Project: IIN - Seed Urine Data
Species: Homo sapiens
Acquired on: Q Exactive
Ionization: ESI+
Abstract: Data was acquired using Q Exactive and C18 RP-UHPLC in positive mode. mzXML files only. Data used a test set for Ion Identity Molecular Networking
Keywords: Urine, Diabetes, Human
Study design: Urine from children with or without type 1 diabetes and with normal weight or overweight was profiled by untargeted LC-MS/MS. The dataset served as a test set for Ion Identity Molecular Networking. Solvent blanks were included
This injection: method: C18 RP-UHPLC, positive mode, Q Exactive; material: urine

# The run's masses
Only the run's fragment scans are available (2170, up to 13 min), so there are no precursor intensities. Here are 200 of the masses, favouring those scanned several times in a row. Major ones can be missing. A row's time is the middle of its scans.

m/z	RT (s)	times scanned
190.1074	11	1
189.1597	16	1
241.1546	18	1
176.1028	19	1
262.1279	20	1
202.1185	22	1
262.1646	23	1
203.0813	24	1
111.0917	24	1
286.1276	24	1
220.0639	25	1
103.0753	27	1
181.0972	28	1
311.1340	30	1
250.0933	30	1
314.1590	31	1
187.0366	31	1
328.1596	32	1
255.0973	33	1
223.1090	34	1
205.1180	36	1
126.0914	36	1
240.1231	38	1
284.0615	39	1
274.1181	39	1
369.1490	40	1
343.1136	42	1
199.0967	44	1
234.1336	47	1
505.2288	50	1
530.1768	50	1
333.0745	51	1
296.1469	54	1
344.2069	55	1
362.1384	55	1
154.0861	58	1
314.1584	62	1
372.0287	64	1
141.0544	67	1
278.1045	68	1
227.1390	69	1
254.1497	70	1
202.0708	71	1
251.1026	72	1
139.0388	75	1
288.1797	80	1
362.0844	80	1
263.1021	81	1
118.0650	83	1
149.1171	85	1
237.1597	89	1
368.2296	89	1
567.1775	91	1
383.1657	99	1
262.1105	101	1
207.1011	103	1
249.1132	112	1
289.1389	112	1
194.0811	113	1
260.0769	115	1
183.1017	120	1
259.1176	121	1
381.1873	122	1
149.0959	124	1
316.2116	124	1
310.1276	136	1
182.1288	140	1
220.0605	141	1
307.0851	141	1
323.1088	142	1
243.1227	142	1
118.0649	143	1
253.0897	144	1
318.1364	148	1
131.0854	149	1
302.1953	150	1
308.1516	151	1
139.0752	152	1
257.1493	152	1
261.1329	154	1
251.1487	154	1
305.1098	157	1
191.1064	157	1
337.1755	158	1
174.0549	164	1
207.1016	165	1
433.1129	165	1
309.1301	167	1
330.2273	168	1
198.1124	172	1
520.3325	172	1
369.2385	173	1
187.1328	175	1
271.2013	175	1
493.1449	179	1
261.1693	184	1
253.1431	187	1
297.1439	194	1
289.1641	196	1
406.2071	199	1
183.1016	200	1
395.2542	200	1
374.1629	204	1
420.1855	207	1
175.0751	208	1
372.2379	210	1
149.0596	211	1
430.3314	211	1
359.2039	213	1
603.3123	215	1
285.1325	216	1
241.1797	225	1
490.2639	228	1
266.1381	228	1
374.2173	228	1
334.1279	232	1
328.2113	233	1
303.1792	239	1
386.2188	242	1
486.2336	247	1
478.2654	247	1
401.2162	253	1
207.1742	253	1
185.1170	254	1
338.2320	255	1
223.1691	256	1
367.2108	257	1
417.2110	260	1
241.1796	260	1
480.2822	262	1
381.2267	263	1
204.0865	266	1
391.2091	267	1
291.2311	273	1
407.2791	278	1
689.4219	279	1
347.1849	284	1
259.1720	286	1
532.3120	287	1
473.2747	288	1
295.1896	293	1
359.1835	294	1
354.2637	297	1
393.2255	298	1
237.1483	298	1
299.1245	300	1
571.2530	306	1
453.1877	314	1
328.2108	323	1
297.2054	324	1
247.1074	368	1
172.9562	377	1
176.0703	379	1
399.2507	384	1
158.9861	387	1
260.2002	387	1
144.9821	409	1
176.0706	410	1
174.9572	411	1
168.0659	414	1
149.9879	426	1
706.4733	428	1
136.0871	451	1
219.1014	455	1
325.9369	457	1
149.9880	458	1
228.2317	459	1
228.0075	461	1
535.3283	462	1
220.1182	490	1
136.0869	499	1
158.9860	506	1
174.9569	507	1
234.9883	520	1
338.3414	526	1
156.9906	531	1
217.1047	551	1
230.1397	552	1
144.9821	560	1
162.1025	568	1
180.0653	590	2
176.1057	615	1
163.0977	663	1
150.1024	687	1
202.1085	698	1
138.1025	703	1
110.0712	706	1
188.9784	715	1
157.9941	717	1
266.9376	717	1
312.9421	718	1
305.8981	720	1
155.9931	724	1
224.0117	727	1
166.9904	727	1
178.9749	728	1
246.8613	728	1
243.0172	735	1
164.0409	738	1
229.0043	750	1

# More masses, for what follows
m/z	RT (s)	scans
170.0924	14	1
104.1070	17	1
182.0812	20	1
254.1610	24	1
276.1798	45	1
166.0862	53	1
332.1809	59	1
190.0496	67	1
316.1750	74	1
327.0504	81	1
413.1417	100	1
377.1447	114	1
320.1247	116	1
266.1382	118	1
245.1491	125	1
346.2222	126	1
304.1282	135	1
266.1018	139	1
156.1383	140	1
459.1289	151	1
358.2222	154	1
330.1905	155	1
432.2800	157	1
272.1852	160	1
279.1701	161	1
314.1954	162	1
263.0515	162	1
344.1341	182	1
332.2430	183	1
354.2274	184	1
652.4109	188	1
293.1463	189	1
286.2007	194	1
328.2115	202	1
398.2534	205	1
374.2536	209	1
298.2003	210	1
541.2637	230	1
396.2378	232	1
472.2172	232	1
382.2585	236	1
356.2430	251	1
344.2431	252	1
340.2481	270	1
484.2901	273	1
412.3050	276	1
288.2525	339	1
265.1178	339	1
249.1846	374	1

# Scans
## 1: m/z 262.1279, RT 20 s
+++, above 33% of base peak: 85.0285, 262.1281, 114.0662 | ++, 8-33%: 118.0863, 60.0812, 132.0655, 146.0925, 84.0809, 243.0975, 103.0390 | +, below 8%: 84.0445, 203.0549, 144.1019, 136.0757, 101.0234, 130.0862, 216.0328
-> Fragments are those of a acylcarnitine. Mass fits CAR 4:1;O2, C11H19NO6, as [M+H]+. The places of the oxygens and of any double bond are not determined.
Fragment ions:
  60.0812 C3H10N+
  84.0445 C4H6NO+
  84.0809 C5H10N+
  85.0285 C4H5O2+
  101.0234 C4H5O3+
  103.0390 C4H7O3+
  118.0863 C5H12NO2+
  130.0862 C6H12NO2+
  132.0655 C5H10NO3+
  136.0757 C8H10NO+
  144.1019 C7H14NO2+
  203.0549 C8H11O6+ (loss of C3H9N)
  262.1281 C11H20NO6+ (precursor)

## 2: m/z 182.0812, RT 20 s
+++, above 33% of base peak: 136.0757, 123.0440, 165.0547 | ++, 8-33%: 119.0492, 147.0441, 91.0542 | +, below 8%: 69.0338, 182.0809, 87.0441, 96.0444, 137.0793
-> [M+H]+ of Tyrosine (C9H11NO3); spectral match. NC(Cc1ccc(O)cc1)C(=O)O.
Fragment ions:
  91.0542 C7H7+ (loss of C2H5NO3)
  119.0492 C8H7O+ (loss of CH5NO2)
  123.0440 C7H7O2+ (loss of C2H5NO)
  136.0757 C8H10NO+ (loss of CH2O2)
  147.0441 C9H7O2+ (loss of H2O + NH3)
  165.0547 C9H9O3+ (loss of NH3)
  182.0809 C9H12NO3+ (precursor)

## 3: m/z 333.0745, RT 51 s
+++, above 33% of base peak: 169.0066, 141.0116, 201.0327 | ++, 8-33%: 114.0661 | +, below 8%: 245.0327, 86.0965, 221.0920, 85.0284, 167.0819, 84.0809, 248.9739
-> Tentatively COC(=O)Cc1cn(C2OC(CO)C(O)C2O)c(=S)[nH]c1=O or a related isomer (C12H16N2O7S, [M+H]+). Confidence 0.51.
Fragment ions:
  84.0809 C5H10N+
  85.0284 C4H5O2+
  86.0965 C5H12N+
  141.0116 C5H5N2OS+
  167.0819 C8H11N2O2+
  169.0066 C6H5N2O2S+
  201.0327 C7H9N2O3S+
  221.0920 C11H13N2O3+
Possible structures (probability):
  COC(=O)Cc1cn(C2OC(CO)C(O)C2O)c(=S)[nH]c1=O as [M+H]+ 0.38
  COC(=O)Cc1cn(C2OC(CO)C(O)C2O)c(=O)[nH]c1=S as [M+H]+ 0.07
  COC(=O)CSc1[nH]c(=O)cc[n+]1C1OC(CO)C(O)C1O as [M+H]+ 0.04
  not listed 0.51

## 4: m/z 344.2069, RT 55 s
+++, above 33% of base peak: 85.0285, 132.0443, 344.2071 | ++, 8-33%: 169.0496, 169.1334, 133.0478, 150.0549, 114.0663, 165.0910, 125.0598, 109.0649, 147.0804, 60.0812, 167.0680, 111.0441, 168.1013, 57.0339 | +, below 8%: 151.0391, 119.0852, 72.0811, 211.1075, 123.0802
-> Level 3: CAR 10:2;O2 | C17H29NO6 | [M+H]+.
Fragment ions:
  57.0339 C3H5O+
  60.0812 C3H10N+
  72.0811 C4H10N+
  85.0285 C4H5O2+
  109.0649 C7H9O+
  111.0441 C6H7O2+
  119.0852 C9H11+
  123.0802 C8H11O+
  125.0598 C7H9O2+
  132.0443 C8H6NO+
  147.0804 C10H11O+
  150.0549 C8H8NO2+
  151.0391 C8H7O3+
  165.0910 C10H13O2+
  168.1013 C9H14NO2+
  169.0496 C8H9O4+
  344.2071 C17H30NO6+ (precursor)

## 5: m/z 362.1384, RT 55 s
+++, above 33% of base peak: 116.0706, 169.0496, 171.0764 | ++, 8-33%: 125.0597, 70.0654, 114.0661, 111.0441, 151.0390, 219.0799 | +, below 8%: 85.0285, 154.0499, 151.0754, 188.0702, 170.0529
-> Tentatively Asp-Met-Pro, CSCCC(NC(=O)C(N)CC(=O)O)C(=O)N1CCCC1C(=O)O or a related isomer (C14H23N3O6S, [M+H]+). Confidence 0.53.
Fragment ions:
  70.0654 C4H8N+
  85.0285 C4H5O2+
  111.0441 C6H7O2+
  114.0661 C4H8N3O+
  116.0706 C5H10NO2+
  125.0597 C7H9O2+
  151.0390 C8H7O3+
  151.0754 C9H11O2+
  154.0499 C7H8NO3+
  169.0496 C8H9O4+
  171.0764 C7H11N2O3+
  188.0702 C11H10NO2+
  219.0799 C8H15N2O3S+

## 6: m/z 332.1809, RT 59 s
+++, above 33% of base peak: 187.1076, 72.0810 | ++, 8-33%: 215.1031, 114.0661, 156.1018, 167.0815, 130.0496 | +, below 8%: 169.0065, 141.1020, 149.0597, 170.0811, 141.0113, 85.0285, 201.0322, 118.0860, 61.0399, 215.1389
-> Tentatively Asp-Val-Val, CC(C)C(NC(=O)C(NC(=O)C(N)CC(=O)O)C(C)C)C(=O)O or a related isomer (C14H25N3O6, [M+H]+). Confidence 0.51.
Fragment ions:
  72.0810 C4H10N+
  85.0285 C4H5O2+
  114.0661 C4H8N3O+
  118.0860 C5H12NO2+
  130.0496 C5H8NO3+
  141.1020 C7H13N2O+
  149.0597 C9H9O2+
  156.1018 C8H14NO2+
  167.0815 C8H11N2O2+
  170.0811 C8H12NO3+
  187.1076 C8H15N2O3+
  215.1031 C9H15N2O4+
  215.1389 C10H19N2O3+
Possible structures for C14H25N3O6 [M+H]+ (probability):
  Asp-Val-Val, CC(C)C(NC(=O)C(NC(=O)C(N)CC(=O)O)C(C)C)C(=O)O 0.15
  Val-Asp-Val, CC(C)C(N)C(=O)NC(CC(=O)O)C(=O)NC(C(=O)O)C(C)C 0.03
  not listed 0.82

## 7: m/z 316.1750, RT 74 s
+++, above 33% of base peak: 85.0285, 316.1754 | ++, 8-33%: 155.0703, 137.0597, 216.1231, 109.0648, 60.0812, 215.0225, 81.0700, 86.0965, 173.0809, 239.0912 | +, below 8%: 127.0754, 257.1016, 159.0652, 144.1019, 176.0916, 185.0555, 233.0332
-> acylcarnitine; CAR 8:2;O2; C15H25NO6; [M+H]+.
Fragment ions:
  60.0812 C3H10N+
  81.0700 C6H9+
  85.0285 C4H5O2+
  86.0965 C5H12N+
  109.0648 C7H9O+
  127.0754 C7H11O2+
  137.0597 C8H9O2+
  144.1019 C7H14NO2+
  155.0703 C8H11O3+
  159.0652 C7H11O4+
  173.0809 C8H13O4+
  176.0916 C7H14NO4+
  216.1231 C10H18NO4+
  239.0912 C12H15O5+
  257.1016 C12H17O6+ (loss of C3H9N)
  316.1754 C15H26NO6+ (precursor)

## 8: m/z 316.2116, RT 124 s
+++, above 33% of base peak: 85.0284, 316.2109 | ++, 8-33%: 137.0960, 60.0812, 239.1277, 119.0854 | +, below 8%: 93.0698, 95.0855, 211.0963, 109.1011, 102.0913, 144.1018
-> Fragments are those of a acylcarnitine. Mass fits CAR 9:1;O, C16H29NO5, as [M+H]+.
Fragment ions:
  60.0812 C3H10N+
  85.0284 C4H5O2+
  93.0698 C7H9+
  95.0855 C7H11+
  102.0913 C5H12NO+
  109.1011 C8H13+
  119.0854 C9H11+
  137.0960 C9H13O+
  144.1018 C7H14NO2+
  239.1277 C13H19O4+
  316.2109 C16H30NO5+ (precursor)

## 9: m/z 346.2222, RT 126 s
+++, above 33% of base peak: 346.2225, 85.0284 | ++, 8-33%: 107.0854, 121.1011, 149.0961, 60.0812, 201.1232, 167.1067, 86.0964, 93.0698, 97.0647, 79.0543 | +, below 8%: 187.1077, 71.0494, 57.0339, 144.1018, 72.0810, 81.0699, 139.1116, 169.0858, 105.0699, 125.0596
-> Lipid: CAR 10:1;O2 (C17H31NO6, [M+H]+).
Fragment ions:
  57.0339 C3H5O+
  60.0812 C3H10N+
  71.0494 C4H7O+
  72.0810 C4H10N+
  79.0543 C6H7+
  81.0699 C6H9+
  85.0284 C4H5O2+
  86.0964 C5H12N+
  93.0698 C7H9+
  97.0647 C6H9O+
  105.0699 C8H9+
  107.0854 C8H11+
  121.1011 C9H13+
  125.0596 C7H9O2+
  139.1116 C9H15O+
  144.1018 C7H14NO2+
  149.0961 C10H13O+
  167.1067 C10H15O2+
  169.0858 C9H13O3+
  346.2225 C17H32NO6+ (precursor)

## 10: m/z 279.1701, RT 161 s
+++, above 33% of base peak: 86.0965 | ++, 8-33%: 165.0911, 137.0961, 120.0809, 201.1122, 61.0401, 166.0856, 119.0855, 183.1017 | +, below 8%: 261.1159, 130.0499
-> Tentatively H-Leu-Phe-OH, CC(C)CC(N)C(=O)NC(Cc1ccccc1)C(=O)O or a related isomer (C15H22N2O3, [M+H]+). Confidence 0.50.
Fragment ions:
  86.0965 C5H12N+
  119.0855 C9H11+
  120.0809 C8H10N+
  130.0499 C5H8NO3+
  137.0961 C9H13O+
  165.0911 C10H13O2+
  166.0856 C9H12NO2+
  183.1017 C10H15O3+ (loss of C5H8N2)

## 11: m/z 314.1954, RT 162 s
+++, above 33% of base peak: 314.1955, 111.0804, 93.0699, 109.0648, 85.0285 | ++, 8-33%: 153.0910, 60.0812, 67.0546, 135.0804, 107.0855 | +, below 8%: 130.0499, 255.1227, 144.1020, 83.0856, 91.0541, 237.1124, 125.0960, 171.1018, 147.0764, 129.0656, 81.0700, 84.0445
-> Lipid: CAR 9:2;O (C16H27NO5, [M+H]+).
Fragment ions:
  60.0812 C3H10N+
  67.0546 C5H7+
  81.0700 C6H9+
  83.0856 C6H11+
  84.0445 C4H6NO+
  85.0285 C4H5O2+
  91.0541 C7H7+
  93.0699 C7H9+
  107.0855 C8H11+
  109.0648 C7H9O+
  111.0804 C7H11O+
  125.0960 C8H13O+
  130.0499 C5H8NO3+
  135.0804 C9H11O+
  144.1020 C7H14NO2+
  153.0910 C9H13O2+
  171.1018 C9H15O3+
  237.1124 C13H17O4+
  255.1227 C13H19O5+ (loss of C3H9N)
  314.1955 C16H28NO5+ (precursor)

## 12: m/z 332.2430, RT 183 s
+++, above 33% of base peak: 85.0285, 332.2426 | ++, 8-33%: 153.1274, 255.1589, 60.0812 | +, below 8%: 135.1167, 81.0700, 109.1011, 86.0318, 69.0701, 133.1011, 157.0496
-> CAR 10:0;O, C17H33NO5, [M+H]+; acylcarnitine by its class-specific fragments.
Fragment ions:
  60.0812 C3H10N+
  69.0701 C5H9+
  81.0700 C6H9+
  85.0285 C4H5O2+
  109.1011 C8H13+
  133.1011 C10H13+
  135.1167 C10H15+
  153.1274 C10H17O+
  157.0496 C7H9O4+
  255.1589 C14H23O4+
  332.2426 C17H34NO5+ (precursor)

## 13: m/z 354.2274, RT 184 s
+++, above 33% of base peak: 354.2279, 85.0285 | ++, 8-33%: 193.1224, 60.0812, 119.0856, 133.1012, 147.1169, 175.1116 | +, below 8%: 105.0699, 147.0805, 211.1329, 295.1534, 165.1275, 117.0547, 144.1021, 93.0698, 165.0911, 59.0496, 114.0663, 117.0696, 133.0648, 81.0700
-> [M+H]+ of CAR 12:3;O, C19H31NO5 (rule-based lipid annotation).
Fragment ions:
  59.0496 C3H7O+
  60.0812 C3H10N+
  81.0700 C6H9+
  85.0285 C4H5O2+
  93.0698 C7H9+
  105.0699 C8H9+
  117.0547 C5H9O3+
  117.0696 C9H9+
  119.0856 C9H11+
  133.0648 C9H9O+
  133.1012 C10H13+
  144.1021 C7H14NO2+
  147.0805 C10H11O+
  147.1169 C11H15+
  165.0911 C10H13O2+
  165.1275 C11H17O+
  175.1116 C12H15O+
  193.1224 C12H17O2+
  211.1329 C12H19O3+
  295.1534 C16H23O5+ (loss of C3H9N)
  354.2279 C19H32NO5+ (precursor)

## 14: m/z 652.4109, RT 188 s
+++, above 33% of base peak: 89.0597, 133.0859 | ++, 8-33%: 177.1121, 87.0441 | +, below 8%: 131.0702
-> C28H58O15, [M+NH4]+: HO-PEG14-OH or an isomer (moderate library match). O(CCOCCO)CCOCCOCCOCCOCCOCCOCCOCCOCCOCCOCCOCCO.
Fragment ions:
  87.0441 C4H7O2+
  89.0597 C4H9O2+
  131.0702 C6H11O3+
  133.0859 C6H13O3+
  177.1121 C8H17O4+

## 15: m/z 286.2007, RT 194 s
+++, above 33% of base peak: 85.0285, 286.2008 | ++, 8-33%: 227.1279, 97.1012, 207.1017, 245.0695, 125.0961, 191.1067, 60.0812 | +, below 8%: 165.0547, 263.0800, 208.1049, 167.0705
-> CAR 8:1, C15H27NO4, [M+H]+; acylcarnitine by its class-specific fragments.
Fragment ions:
  60.0812 C3H10N+
  85.0285 C4H5O2+
  97.1012 C7H13+
  125.0961 C8H13O+
  191.1067 C12H15O2+
  227.1279 C12H19O4+ (loss of C3H9N)
  286.2008 C15H28NO4+ (precursor)

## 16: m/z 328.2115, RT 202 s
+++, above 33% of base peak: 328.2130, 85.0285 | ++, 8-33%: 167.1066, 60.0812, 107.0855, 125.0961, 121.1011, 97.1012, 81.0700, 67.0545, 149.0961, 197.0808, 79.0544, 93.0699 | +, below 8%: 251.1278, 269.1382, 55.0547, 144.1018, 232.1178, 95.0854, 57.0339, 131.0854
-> [M+H]+ of CAR 10:2;O, C17H29NO5 (rule-based lipid annotation).
Fragment ions:
  55.0547 C4H7+
  57.0339 C3H5O+
  60.0812 C3H10N+
  67.0545 C5H7+
  79.0544 C6H7+
  81.0700 C6H9+
  85.0285 C4H5O2+
  93.0699 C7H9+
  95.0854 C7H11+
  97.1012 C7H13+
  107.0855 C8H11+
  121.1011 C9H13+
  125.0961 C8H13O+
  131.0854 C10H11+
  144.1018 C7H14NO2+
  149.0961 C10H13O+
  167.1066 C10H15O2+
  197.0808 C10H13O4+
  232.1178 C10H18NO5+ (loss of C7H12)
  251.1278 C14H19O4+
  269.1382 C14H21O5+ (loss of C3H9N)
  328.2130 C17H30NO5+ (precursor)

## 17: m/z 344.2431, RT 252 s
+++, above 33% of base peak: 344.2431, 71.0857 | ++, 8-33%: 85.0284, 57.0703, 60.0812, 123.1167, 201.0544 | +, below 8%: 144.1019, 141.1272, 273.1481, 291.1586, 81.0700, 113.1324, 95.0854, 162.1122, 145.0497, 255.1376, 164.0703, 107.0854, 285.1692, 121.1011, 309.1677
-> Fragments are those of a acylcarnitine. Mass fits CAR 11:1;O, C18H33NO5, as [M+H]+.
Fragment ions:
  57.0703 C4H9+
  60.0812 C3H10N+
  71.0857 C5H11+
  81.0700 C6H9+
  85.0284 C4H5O2+
  95.0854 C7H11+
  107.0854 C8H11+
  113.1324 C8H17+
  121.1011 C9H13+
  123.1167 C9H15+
  141.1272 C9H17O+
  144.1019 C7H14NO2+
  145.0497 C6H9O4+
  162.1122 C7H16NO3+
  164.0703 C9H10NO2+
  285.1692 C15H25O5+ (loss of C3H9N)
  344.2431 C18H34NO5+ (precursor)

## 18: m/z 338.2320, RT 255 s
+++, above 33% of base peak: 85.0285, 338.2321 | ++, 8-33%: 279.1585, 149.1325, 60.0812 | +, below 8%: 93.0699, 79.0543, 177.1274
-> [M+H]+ of CAR 12:3, C19H31NO4 (rule-based lipid annotation).
Fragment ions:
  60.0812 C3H10N+
  79.0543 C6H7+
  85.0285 C4H5O2+
  93.0699 C7H9+
  149.1325 C11H17+
  177.1274 C12H17O+
  279.1585 C16H23O4+ (loss of C3H9N)
  338.2321 C19H32NO4+ (precursor)

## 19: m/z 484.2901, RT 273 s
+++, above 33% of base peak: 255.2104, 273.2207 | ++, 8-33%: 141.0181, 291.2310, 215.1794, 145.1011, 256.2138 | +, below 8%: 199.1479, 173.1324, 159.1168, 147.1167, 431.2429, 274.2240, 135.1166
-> Likely Androsterone glucuronide, CC12CCC3C(CCC4CC(OC5OC(C(=O)O)C(O)C(O)C5O)CCC43C)C1CCC2=O or a close isomer (C25H38O8, [M+NH4]+). Confidence 0.75. Class: Steroids and steroid derivatives.
Fragment ions:
  135.1166 C10H15+
  141.0181 C6H5O4+
  145.1011 C11H13+
  147.1167 C11H15+
  159.1168 C12H15+
  173.1324 C13H17+
  199.1479 C15H19+
  215.1794 C16H23+
  255.2104 C19H27+
  273.2207 C19H29O+
  291.2310 C19H31O2+
  431.2429 C25H35O6+ (loss of 2 H2O + NH3)

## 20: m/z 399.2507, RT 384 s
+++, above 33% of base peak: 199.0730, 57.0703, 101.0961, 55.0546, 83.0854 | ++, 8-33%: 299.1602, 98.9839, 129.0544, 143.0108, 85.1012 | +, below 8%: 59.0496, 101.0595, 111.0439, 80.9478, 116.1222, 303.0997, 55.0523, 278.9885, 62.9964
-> [M+H]+ of C18H39O7P: Tri(butoxyethyl)phosphate, CCCCOCCOP(=O)(OCCOCCCC)OCCOCCCC. Confidence 0.94.
Fragment ions:
  55.0546 C4H7+
  57.0703 C4H9+
  59.0496 C3H7O+
  83.0854 C6H11+
  85.1012 C6H13+
  98.9839 H4O4P+
  101.0595 C5H9O2+
  101.0961 C6H13O+
  111.0439 C6H7O2+
  129.0544 C6H9O3+
  143.0108 C2H8O5P+
  199.0730 C6H16O5P+
  299.1602 C12H28O6P+
Possible structures for C18H39O7P [M+H]+ (probability):
  Tri(butoxyethyl)phosphate, CCCCOCCOP(=O)(OCCOCCCC)OCCOCCCC 0.94
  not listed 0.06

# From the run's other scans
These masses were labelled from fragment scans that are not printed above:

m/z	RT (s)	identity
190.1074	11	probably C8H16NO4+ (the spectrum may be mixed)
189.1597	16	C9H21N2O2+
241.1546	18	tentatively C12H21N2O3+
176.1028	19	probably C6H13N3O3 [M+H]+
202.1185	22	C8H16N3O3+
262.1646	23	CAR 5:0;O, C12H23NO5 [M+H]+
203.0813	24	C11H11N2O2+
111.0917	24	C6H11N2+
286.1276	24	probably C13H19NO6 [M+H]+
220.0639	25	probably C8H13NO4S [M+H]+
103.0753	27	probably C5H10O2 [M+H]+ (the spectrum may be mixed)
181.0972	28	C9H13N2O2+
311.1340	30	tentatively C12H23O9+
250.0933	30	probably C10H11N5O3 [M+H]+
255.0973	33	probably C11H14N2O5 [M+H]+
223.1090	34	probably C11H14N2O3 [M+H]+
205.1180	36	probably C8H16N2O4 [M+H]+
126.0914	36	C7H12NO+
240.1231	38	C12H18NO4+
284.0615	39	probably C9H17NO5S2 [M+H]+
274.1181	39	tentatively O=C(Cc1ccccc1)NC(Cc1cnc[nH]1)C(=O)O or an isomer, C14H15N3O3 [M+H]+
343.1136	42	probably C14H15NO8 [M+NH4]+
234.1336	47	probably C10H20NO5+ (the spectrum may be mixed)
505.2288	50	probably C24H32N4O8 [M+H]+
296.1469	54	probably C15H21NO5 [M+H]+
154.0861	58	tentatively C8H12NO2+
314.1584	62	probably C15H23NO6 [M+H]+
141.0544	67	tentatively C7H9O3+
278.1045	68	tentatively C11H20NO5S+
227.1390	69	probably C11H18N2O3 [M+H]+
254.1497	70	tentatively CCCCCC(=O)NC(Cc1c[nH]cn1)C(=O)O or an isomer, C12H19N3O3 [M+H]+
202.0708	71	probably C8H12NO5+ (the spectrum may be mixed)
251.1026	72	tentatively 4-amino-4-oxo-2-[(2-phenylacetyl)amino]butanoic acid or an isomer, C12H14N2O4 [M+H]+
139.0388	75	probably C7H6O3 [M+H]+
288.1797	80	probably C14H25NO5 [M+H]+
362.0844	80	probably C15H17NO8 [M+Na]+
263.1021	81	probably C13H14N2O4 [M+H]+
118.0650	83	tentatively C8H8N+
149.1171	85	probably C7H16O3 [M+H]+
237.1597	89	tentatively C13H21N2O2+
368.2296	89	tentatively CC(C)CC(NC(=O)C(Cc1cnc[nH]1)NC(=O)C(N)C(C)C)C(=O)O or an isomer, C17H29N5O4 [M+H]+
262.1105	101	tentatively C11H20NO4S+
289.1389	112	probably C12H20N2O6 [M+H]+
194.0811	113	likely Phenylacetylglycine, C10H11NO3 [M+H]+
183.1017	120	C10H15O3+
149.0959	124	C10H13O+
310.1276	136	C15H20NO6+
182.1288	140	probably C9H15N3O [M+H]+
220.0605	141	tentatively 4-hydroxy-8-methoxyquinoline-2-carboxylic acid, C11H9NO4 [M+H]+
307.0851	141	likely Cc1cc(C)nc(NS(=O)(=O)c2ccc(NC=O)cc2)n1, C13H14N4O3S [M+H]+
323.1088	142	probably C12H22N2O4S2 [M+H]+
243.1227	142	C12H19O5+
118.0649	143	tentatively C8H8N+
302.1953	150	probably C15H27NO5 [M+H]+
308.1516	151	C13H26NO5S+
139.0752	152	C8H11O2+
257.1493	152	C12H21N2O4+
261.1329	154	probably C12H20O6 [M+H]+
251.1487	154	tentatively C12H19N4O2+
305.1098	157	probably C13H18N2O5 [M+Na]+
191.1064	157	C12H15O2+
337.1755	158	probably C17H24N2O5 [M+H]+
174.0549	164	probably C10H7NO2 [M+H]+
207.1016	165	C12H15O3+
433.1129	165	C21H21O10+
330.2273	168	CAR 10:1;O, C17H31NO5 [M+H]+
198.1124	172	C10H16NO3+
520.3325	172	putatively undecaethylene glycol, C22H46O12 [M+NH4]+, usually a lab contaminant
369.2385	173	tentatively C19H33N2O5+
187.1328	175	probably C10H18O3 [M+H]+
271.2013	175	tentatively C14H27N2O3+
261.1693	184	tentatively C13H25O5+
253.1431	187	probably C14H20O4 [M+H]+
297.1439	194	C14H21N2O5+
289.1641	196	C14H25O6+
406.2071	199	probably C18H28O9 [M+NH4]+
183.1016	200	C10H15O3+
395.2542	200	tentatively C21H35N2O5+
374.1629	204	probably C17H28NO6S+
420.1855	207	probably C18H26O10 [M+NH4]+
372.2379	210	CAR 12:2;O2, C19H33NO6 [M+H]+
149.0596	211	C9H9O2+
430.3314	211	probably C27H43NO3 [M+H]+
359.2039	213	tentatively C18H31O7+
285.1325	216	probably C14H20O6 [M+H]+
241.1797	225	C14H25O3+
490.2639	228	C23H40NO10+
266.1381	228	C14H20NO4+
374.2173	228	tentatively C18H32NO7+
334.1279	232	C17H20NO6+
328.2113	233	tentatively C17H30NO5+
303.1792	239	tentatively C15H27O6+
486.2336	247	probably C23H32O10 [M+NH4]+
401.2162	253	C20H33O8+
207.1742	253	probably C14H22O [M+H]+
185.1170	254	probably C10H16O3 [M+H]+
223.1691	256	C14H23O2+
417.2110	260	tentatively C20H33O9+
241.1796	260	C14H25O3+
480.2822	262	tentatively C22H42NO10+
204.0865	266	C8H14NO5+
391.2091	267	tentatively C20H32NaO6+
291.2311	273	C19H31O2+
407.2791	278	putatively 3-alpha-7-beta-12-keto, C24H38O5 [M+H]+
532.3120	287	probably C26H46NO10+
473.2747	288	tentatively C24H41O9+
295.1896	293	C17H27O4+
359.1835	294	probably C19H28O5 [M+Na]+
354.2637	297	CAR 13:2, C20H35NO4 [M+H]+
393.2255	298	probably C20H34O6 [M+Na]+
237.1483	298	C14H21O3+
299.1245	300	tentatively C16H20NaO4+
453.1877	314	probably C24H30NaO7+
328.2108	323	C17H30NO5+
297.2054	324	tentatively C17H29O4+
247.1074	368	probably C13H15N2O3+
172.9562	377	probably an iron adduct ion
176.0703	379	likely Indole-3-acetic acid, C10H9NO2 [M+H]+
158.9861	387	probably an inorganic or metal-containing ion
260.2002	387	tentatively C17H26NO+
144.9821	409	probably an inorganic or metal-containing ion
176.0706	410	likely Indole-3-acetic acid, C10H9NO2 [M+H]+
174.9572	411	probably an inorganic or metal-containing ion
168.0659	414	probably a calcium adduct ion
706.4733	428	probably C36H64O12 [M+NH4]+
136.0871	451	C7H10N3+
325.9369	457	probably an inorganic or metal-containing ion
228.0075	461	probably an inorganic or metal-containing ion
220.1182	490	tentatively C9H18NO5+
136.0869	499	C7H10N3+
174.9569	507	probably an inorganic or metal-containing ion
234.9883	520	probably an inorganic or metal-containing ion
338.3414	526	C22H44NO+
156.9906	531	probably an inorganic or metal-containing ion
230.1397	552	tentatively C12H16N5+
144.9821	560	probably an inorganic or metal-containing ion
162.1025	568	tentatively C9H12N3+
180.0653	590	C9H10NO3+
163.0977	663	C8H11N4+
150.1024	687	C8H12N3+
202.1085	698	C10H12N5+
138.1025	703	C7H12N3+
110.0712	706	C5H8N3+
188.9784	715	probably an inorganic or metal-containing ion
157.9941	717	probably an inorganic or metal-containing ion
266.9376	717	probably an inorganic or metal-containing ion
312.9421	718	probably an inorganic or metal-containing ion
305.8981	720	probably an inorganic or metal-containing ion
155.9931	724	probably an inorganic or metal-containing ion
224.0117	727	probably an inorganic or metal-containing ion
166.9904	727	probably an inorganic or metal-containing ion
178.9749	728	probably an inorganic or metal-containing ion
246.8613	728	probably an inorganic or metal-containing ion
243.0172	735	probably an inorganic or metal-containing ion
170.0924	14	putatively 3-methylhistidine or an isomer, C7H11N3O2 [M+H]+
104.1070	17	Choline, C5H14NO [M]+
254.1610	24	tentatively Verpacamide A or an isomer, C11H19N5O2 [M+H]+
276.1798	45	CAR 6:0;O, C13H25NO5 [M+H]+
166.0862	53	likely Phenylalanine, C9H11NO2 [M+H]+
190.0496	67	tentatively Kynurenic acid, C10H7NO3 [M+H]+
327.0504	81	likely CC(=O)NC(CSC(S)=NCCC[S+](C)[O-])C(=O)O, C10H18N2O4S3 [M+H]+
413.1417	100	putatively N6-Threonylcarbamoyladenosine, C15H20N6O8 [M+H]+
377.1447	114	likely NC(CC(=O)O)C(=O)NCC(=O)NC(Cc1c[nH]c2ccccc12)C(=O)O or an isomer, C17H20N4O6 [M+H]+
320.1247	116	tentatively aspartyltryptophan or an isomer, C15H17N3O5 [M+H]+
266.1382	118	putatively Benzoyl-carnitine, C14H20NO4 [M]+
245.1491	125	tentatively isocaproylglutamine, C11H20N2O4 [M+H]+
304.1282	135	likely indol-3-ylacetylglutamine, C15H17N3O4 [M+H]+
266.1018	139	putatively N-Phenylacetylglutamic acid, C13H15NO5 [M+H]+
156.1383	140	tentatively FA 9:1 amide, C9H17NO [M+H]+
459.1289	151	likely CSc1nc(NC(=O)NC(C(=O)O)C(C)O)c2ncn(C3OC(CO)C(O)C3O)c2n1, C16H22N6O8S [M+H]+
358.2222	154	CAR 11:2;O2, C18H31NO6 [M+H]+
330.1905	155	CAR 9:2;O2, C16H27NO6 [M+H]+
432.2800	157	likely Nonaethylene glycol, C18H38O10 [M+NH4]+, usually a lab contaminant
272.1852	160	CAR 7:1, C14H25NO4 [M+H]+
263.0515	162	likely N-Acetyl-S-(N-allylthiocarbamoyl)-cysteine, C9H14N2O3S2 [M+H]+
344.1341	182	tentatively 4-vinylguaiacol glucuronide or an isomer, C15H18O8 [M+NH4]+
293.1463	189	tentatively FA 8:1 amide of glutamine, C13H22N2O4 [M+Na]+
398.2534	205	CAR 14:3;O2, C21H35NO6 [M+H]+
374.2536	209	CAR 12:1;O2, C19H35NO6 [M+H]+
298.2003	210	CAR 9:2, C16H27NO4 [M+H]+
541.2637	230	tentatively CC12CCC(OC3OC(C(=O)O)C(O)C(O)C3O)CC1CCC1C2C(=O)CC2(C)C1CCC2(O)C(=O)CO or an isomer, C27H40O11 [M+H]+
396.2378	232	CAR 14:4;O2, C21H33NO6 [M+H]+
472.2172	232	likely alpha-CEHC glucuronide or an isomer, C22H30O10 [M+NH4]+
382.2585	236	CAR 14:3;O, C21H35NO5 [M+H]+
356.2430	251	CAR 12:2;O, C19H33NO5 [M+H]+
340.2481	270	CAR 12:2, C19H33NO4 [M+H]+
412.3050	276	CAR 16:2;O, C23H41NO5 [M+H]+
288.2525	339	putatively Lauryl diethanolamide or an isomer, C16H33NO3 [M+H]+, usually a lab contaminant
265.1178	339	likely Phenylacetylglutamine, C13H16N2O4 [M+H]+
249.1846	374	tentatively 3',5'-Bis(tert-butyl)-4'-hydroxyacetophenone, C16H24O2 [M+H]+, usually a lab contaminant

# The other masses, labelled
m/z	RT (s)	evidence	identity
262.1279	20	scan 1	CAR 4:1;O2, C11H19NO6 [M+H]+
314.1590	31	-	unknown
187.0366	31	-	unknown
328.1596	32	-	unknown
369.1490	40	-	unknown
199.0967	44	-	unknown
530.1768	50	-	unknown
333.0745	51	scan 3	tentatively COC(=O)Cc1cn(C2OC(CO)C(O)C2O)c(=S)[nH]c1=O or an isomer, C12H16N2O7S [M+H]+
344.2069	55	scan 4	CAR 10:2;O2, C17H29NO6 [M+H]+
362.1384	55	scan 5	tentatively Asp-Met-Pro or an isomer, C14H23N3O6S [M+H]+
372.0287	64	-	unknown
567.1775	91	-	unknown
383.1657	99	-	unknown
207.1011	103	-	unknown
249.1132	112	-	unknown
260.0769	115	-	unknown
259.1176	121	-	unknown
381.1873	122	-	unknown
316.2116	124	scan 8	CAR 9:1;O, C16H29NO5 [M+H]+
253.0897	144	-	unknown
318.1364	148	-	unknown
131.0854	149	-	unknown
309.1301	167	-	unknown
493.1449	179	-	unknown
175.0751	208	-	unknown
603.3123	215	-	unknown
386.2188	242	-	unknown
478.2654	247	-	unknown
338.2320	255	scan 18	CAR 12:3, C19H31NO4 [M+H]+
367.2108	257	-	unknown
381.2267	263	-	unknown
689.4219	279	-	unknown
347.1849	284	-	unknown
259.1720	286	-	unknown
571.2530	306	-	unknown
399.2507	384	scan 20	Tri(butoxyethyl)phosphate, C18H39O7P [M+H]+, usually a lab contaminant
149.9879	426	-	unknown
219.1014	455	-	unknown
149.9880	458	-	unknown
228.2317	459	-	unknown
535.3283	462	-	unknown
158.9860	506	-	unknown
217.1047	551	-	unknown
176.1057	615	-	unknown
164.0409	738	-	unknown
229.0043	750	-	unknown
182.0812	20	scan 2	putatively Tyrosine, C9H11NO3 [M+H]+
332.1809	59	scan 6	tentatively Asp-Val-Val or an isomer, C14H25N3O6 [M+H]+
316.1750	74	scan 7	CAR 8:2;O2, C15H25NO6 [M+H]+
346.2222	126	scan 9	CAR 10:1;O2, C17H31NO6 [M+H]+
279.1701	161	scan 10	tentatively H-Leu-Phe-OH or an isomer, C15H22N2O3 [M+H]+
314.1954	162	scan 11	CAR 9:2;O, C16H27NO5 [M+H]+
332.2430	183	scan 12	CAR 10:0;O, C17H33NO5 [M+H]+
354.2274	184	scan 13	CAR 12:3;O, C19H31NO5 [M+H]+
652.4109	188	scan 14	tentatively HO-PEG14-OH or an isomer, C28H58O15 [M+NH4]+, usually a lab contaminant
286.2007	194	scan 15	CAR 8:1, C15H27NO4 [M+H]+
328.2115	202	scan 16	CAR 10:2;O, C17H29NO5 [M+H]+
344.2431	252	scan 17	CAR 11:1;O, C18H33NO5 [M+H]+
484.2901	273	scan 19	likely Androsterone glucuronide or an isomer, C25H38O8 [M+NH4]+

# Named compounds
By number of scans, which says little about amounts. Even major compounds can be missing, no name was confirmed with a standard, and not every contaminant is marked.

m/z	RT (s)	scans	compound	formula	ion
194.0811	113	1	likely Phenylacetylglycine	C10H11NO3	[M+H]+
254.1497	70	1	tentatively CCCCCC(=O)NC(Cc1c[nH]cn1)C(=O)O or an isomer	C12H19N3O3	[M+H]+
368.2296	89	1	tentatively CC(C)CC(NC(=O)C(Cc1cnc[nH]1)NC(=O)C(N)C(C)C)C(=O)O or an isomer	C17H29N5O4	[M+H]+
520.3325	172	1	putatively undecaethylene glycol, usually a lab contaminant	C22H46O12	[M+NH4]+
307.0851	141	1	likely Cc1cc(C)nc(NS(=O)(=O)c2ccc(NC=O)cc2)n1	C13H14N4O3S	[M+H]+
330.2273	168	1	CAR 10:1;O	C17H31NO5	[M+H]+
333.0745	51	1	tentatively COC(=O)Cc1cn(C2OC(CO)C(O)C2O)c(=S)[nH]c1=O or an isomer	C12H16N2O7S	[M+H]+
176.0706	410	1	likely Indole-3-acetic acid	C10H9NO2	[M+H]+
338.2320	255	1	CAR 12:3	C19H31NO4	[M+H]+
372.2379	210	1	CAR 12:2;O2	C19H33NO6	[M+H]+
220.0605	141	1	tentatively 4-hydroxy-8-methoxyquinoline-2-carboxylic acid	C11H9NO4	[M+H]+
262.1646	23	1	CAR 5:0;O	C12H23NO5	[M+H]+
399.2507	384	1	Tri(butoxyethyl)phosphate, usually a lab contaminant	C18H39O7P	[M+H]+
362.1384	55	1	tentatively Asp-Met-Pro or an isomer	C14H23N3O6S	[M+H]+
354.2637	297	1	CAR 13:2	C20H35NO4	[M+H]+
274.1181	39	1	tentatively O=C(Cc1ccccc1)NC(Cc1cnc[nH]1)C(=O)O or an isomer	C14H15N3O3	[M+H]+
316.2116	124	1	CAR 9:1;O	C16H29NO5	[M+H]+
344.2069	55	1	CAR 10:2;O2	C17H29NO6	[M+H]+
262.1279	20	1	CAR 4:1;O2	C11H19NO6	[M+H]+
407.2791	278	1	putatively 3-alpha-7-beta-12-keto	C24H38O5	[M+H]+
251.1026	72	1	tentatively 4-amino-4-oxo-2-[(2-phenylacetyl)amino]butanoic acid or an isomer	C12H14N2O4	[M+H]+
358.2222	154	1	CAR 11:2;O2	C18H31NO6	[M+H]+
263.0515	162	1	likely N-Acetyl-S-(N-allylthiocarbamoyl)-cysteine	C9H14N2O3S2	[M+H]+
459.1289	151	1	likely CSc1nc(NC(=O)NC(C(=O)O)C(C)O)c2ncn(C3OC(CO)C(O)C3O)c2n1	C16H22N6O8S	[M+H]+
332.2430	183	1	CAR 10:0;O	C17H33NO5	[M+H]+
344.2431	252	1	CAR 11:1;O	C18H33NO5	[M+H]+
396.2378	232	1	CAR 14:4;O2	C21H33NO6	[M+H]+
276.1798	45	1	CAR 6:0;O	C13H25NO5	[M+H]+
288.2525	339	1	putatively Lauryl diethanolamide or an isomer, usually a lab contaminant	C16H33NO3	[M+H]+
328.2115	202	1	CAR 10:2;O	C17H29NO5	[M+H]+
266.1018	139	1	putatively N-Phenylacetylglutamic acid	C13H15NO5	[M+H]+
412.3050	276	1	CAR 16:2;O	C23H41NO5	[M+H]+
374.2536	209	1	CAR 12:1;O2	C19H35NO6	[M+H]+
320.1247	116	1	tentatively aspartyltryptophan or an isomer	C15H17N3O5	[M+H]+
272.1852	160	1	CAR 7:1	C14H25NO4	[M+H]+
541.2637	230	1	tentatively CC12CCC(OC3OC(C(=O)O)C(O)C(O)C3O)CC1CCC1C2C(=O)CC2(C)C1CCC2(O)C(=O)CO or an isomer	C27H40O11	[M+H]+
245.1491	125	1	tentatively isocaproylglutamine	C11H20N2O4	[M+H]+
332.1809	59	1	tentatively Asp-Val-Val or an isomer	C14H25N3O6	[M+H]+
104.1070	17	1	Choline	C5H14NO	[M]+
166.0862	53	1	likely Phenylalanine	C9H11NO2	[M+H]+
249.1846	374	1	tentatively 3',5'-Bis(tert-butyl)-4'-hydroxyacetophenone, usually a lab contaminant	C16H24O2	[M+H]+
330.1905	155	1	CAR 9:2;O2	C16H27NO6	[M+H]+
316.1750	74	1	CAR 8:2;O2	C15H25NO6	[M+H]+
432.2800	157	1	likely Nonaethylene glycol, usually a lab contaminant	C18H38O10	[M+NH4]+
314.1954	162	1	CAR 9:2;O	C16H27NO5	[M+H]+
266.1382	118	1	putatively Benzoyl-carnitine	C14H20NO4	[M]+
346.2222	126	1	CAR 10:1;O2	C17H31NO6	[M+H]+
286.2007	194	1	CAR 8:1	C15H27NO4	[M+H]+
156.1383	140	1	tentatively FA 9:1 amide	C9H17NO	[M+H]+
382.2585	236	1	CAR 14:3;O	C21H35NO5	[M+H]+
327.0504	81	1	likely CC(=O)NC(CSC(S)=NCCC[S+](C)[O-])C(=O)O	C10H18N2O4S3	[M+H]+
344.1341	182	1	tentatively 4-vinylguaiacol glucuronide or an isomer	C15H18O8	[M+NH4]+
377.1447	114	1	likely NC(CC(=O)O)C(=O)NCC(=O)NC(Cc1c[nH]c2ccccc12)C(=O)O or an isomer	C17H20N4O6	[M+H]+
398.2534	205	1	CAR 14:3;O2	C21H35NO6	[M+H]+
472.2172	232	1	likely alpha-CEHC glucuronide or an isomer	C22H30O10	[M+NH4]+
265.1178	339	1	likely Phenylacetylglutamine	C13H16N2O4	[M+H]+
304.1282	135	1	likely indol-3-ylacetylglutamine	C15H17N3O4	[M+H]+
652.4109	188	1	tentatively HO-PEG14-OH or an isomer, usually a lab contaminant	C28H58O15	[M+NH4]+
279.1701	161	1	tentatively H-Leu-Phe-OH or an isomer	C15H22N2O3	[M+H]+
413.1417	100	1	putatively N6-Threonylcarbamoyladenosine	C15H20N6O8	[M+H]+
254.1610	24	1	tentatively Verpacamide A or an isomer	C11H19N5O2	[M+H]+
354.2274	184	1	CAR 12:3;O	C19H31NO5	[M+H]+
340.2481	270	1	CAR 12:2	C19H33NO4	[M+H]+
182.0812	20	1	putatively Tyrosine	C9H11NO3	[M+H]+
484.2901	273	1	likely Androsterone glucuronide or an isomer	C25H38O8	[M+NH4]+
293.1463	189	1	tentatively FA 8:1 amide of glutamine	C13H22N2O4	[M+Na]+
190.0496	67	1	tentatively Kynurenic acid	C10H7NO3	[M+H]+
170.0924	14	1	putatively 3-methylhistidine or an isomer	C7H11N3O2	[M+H]+
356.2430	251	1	CAR 12:2;O	C19H33NO5	[M+H]+
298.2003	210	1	CAR 9:2	C16H27NO4	[M+H]+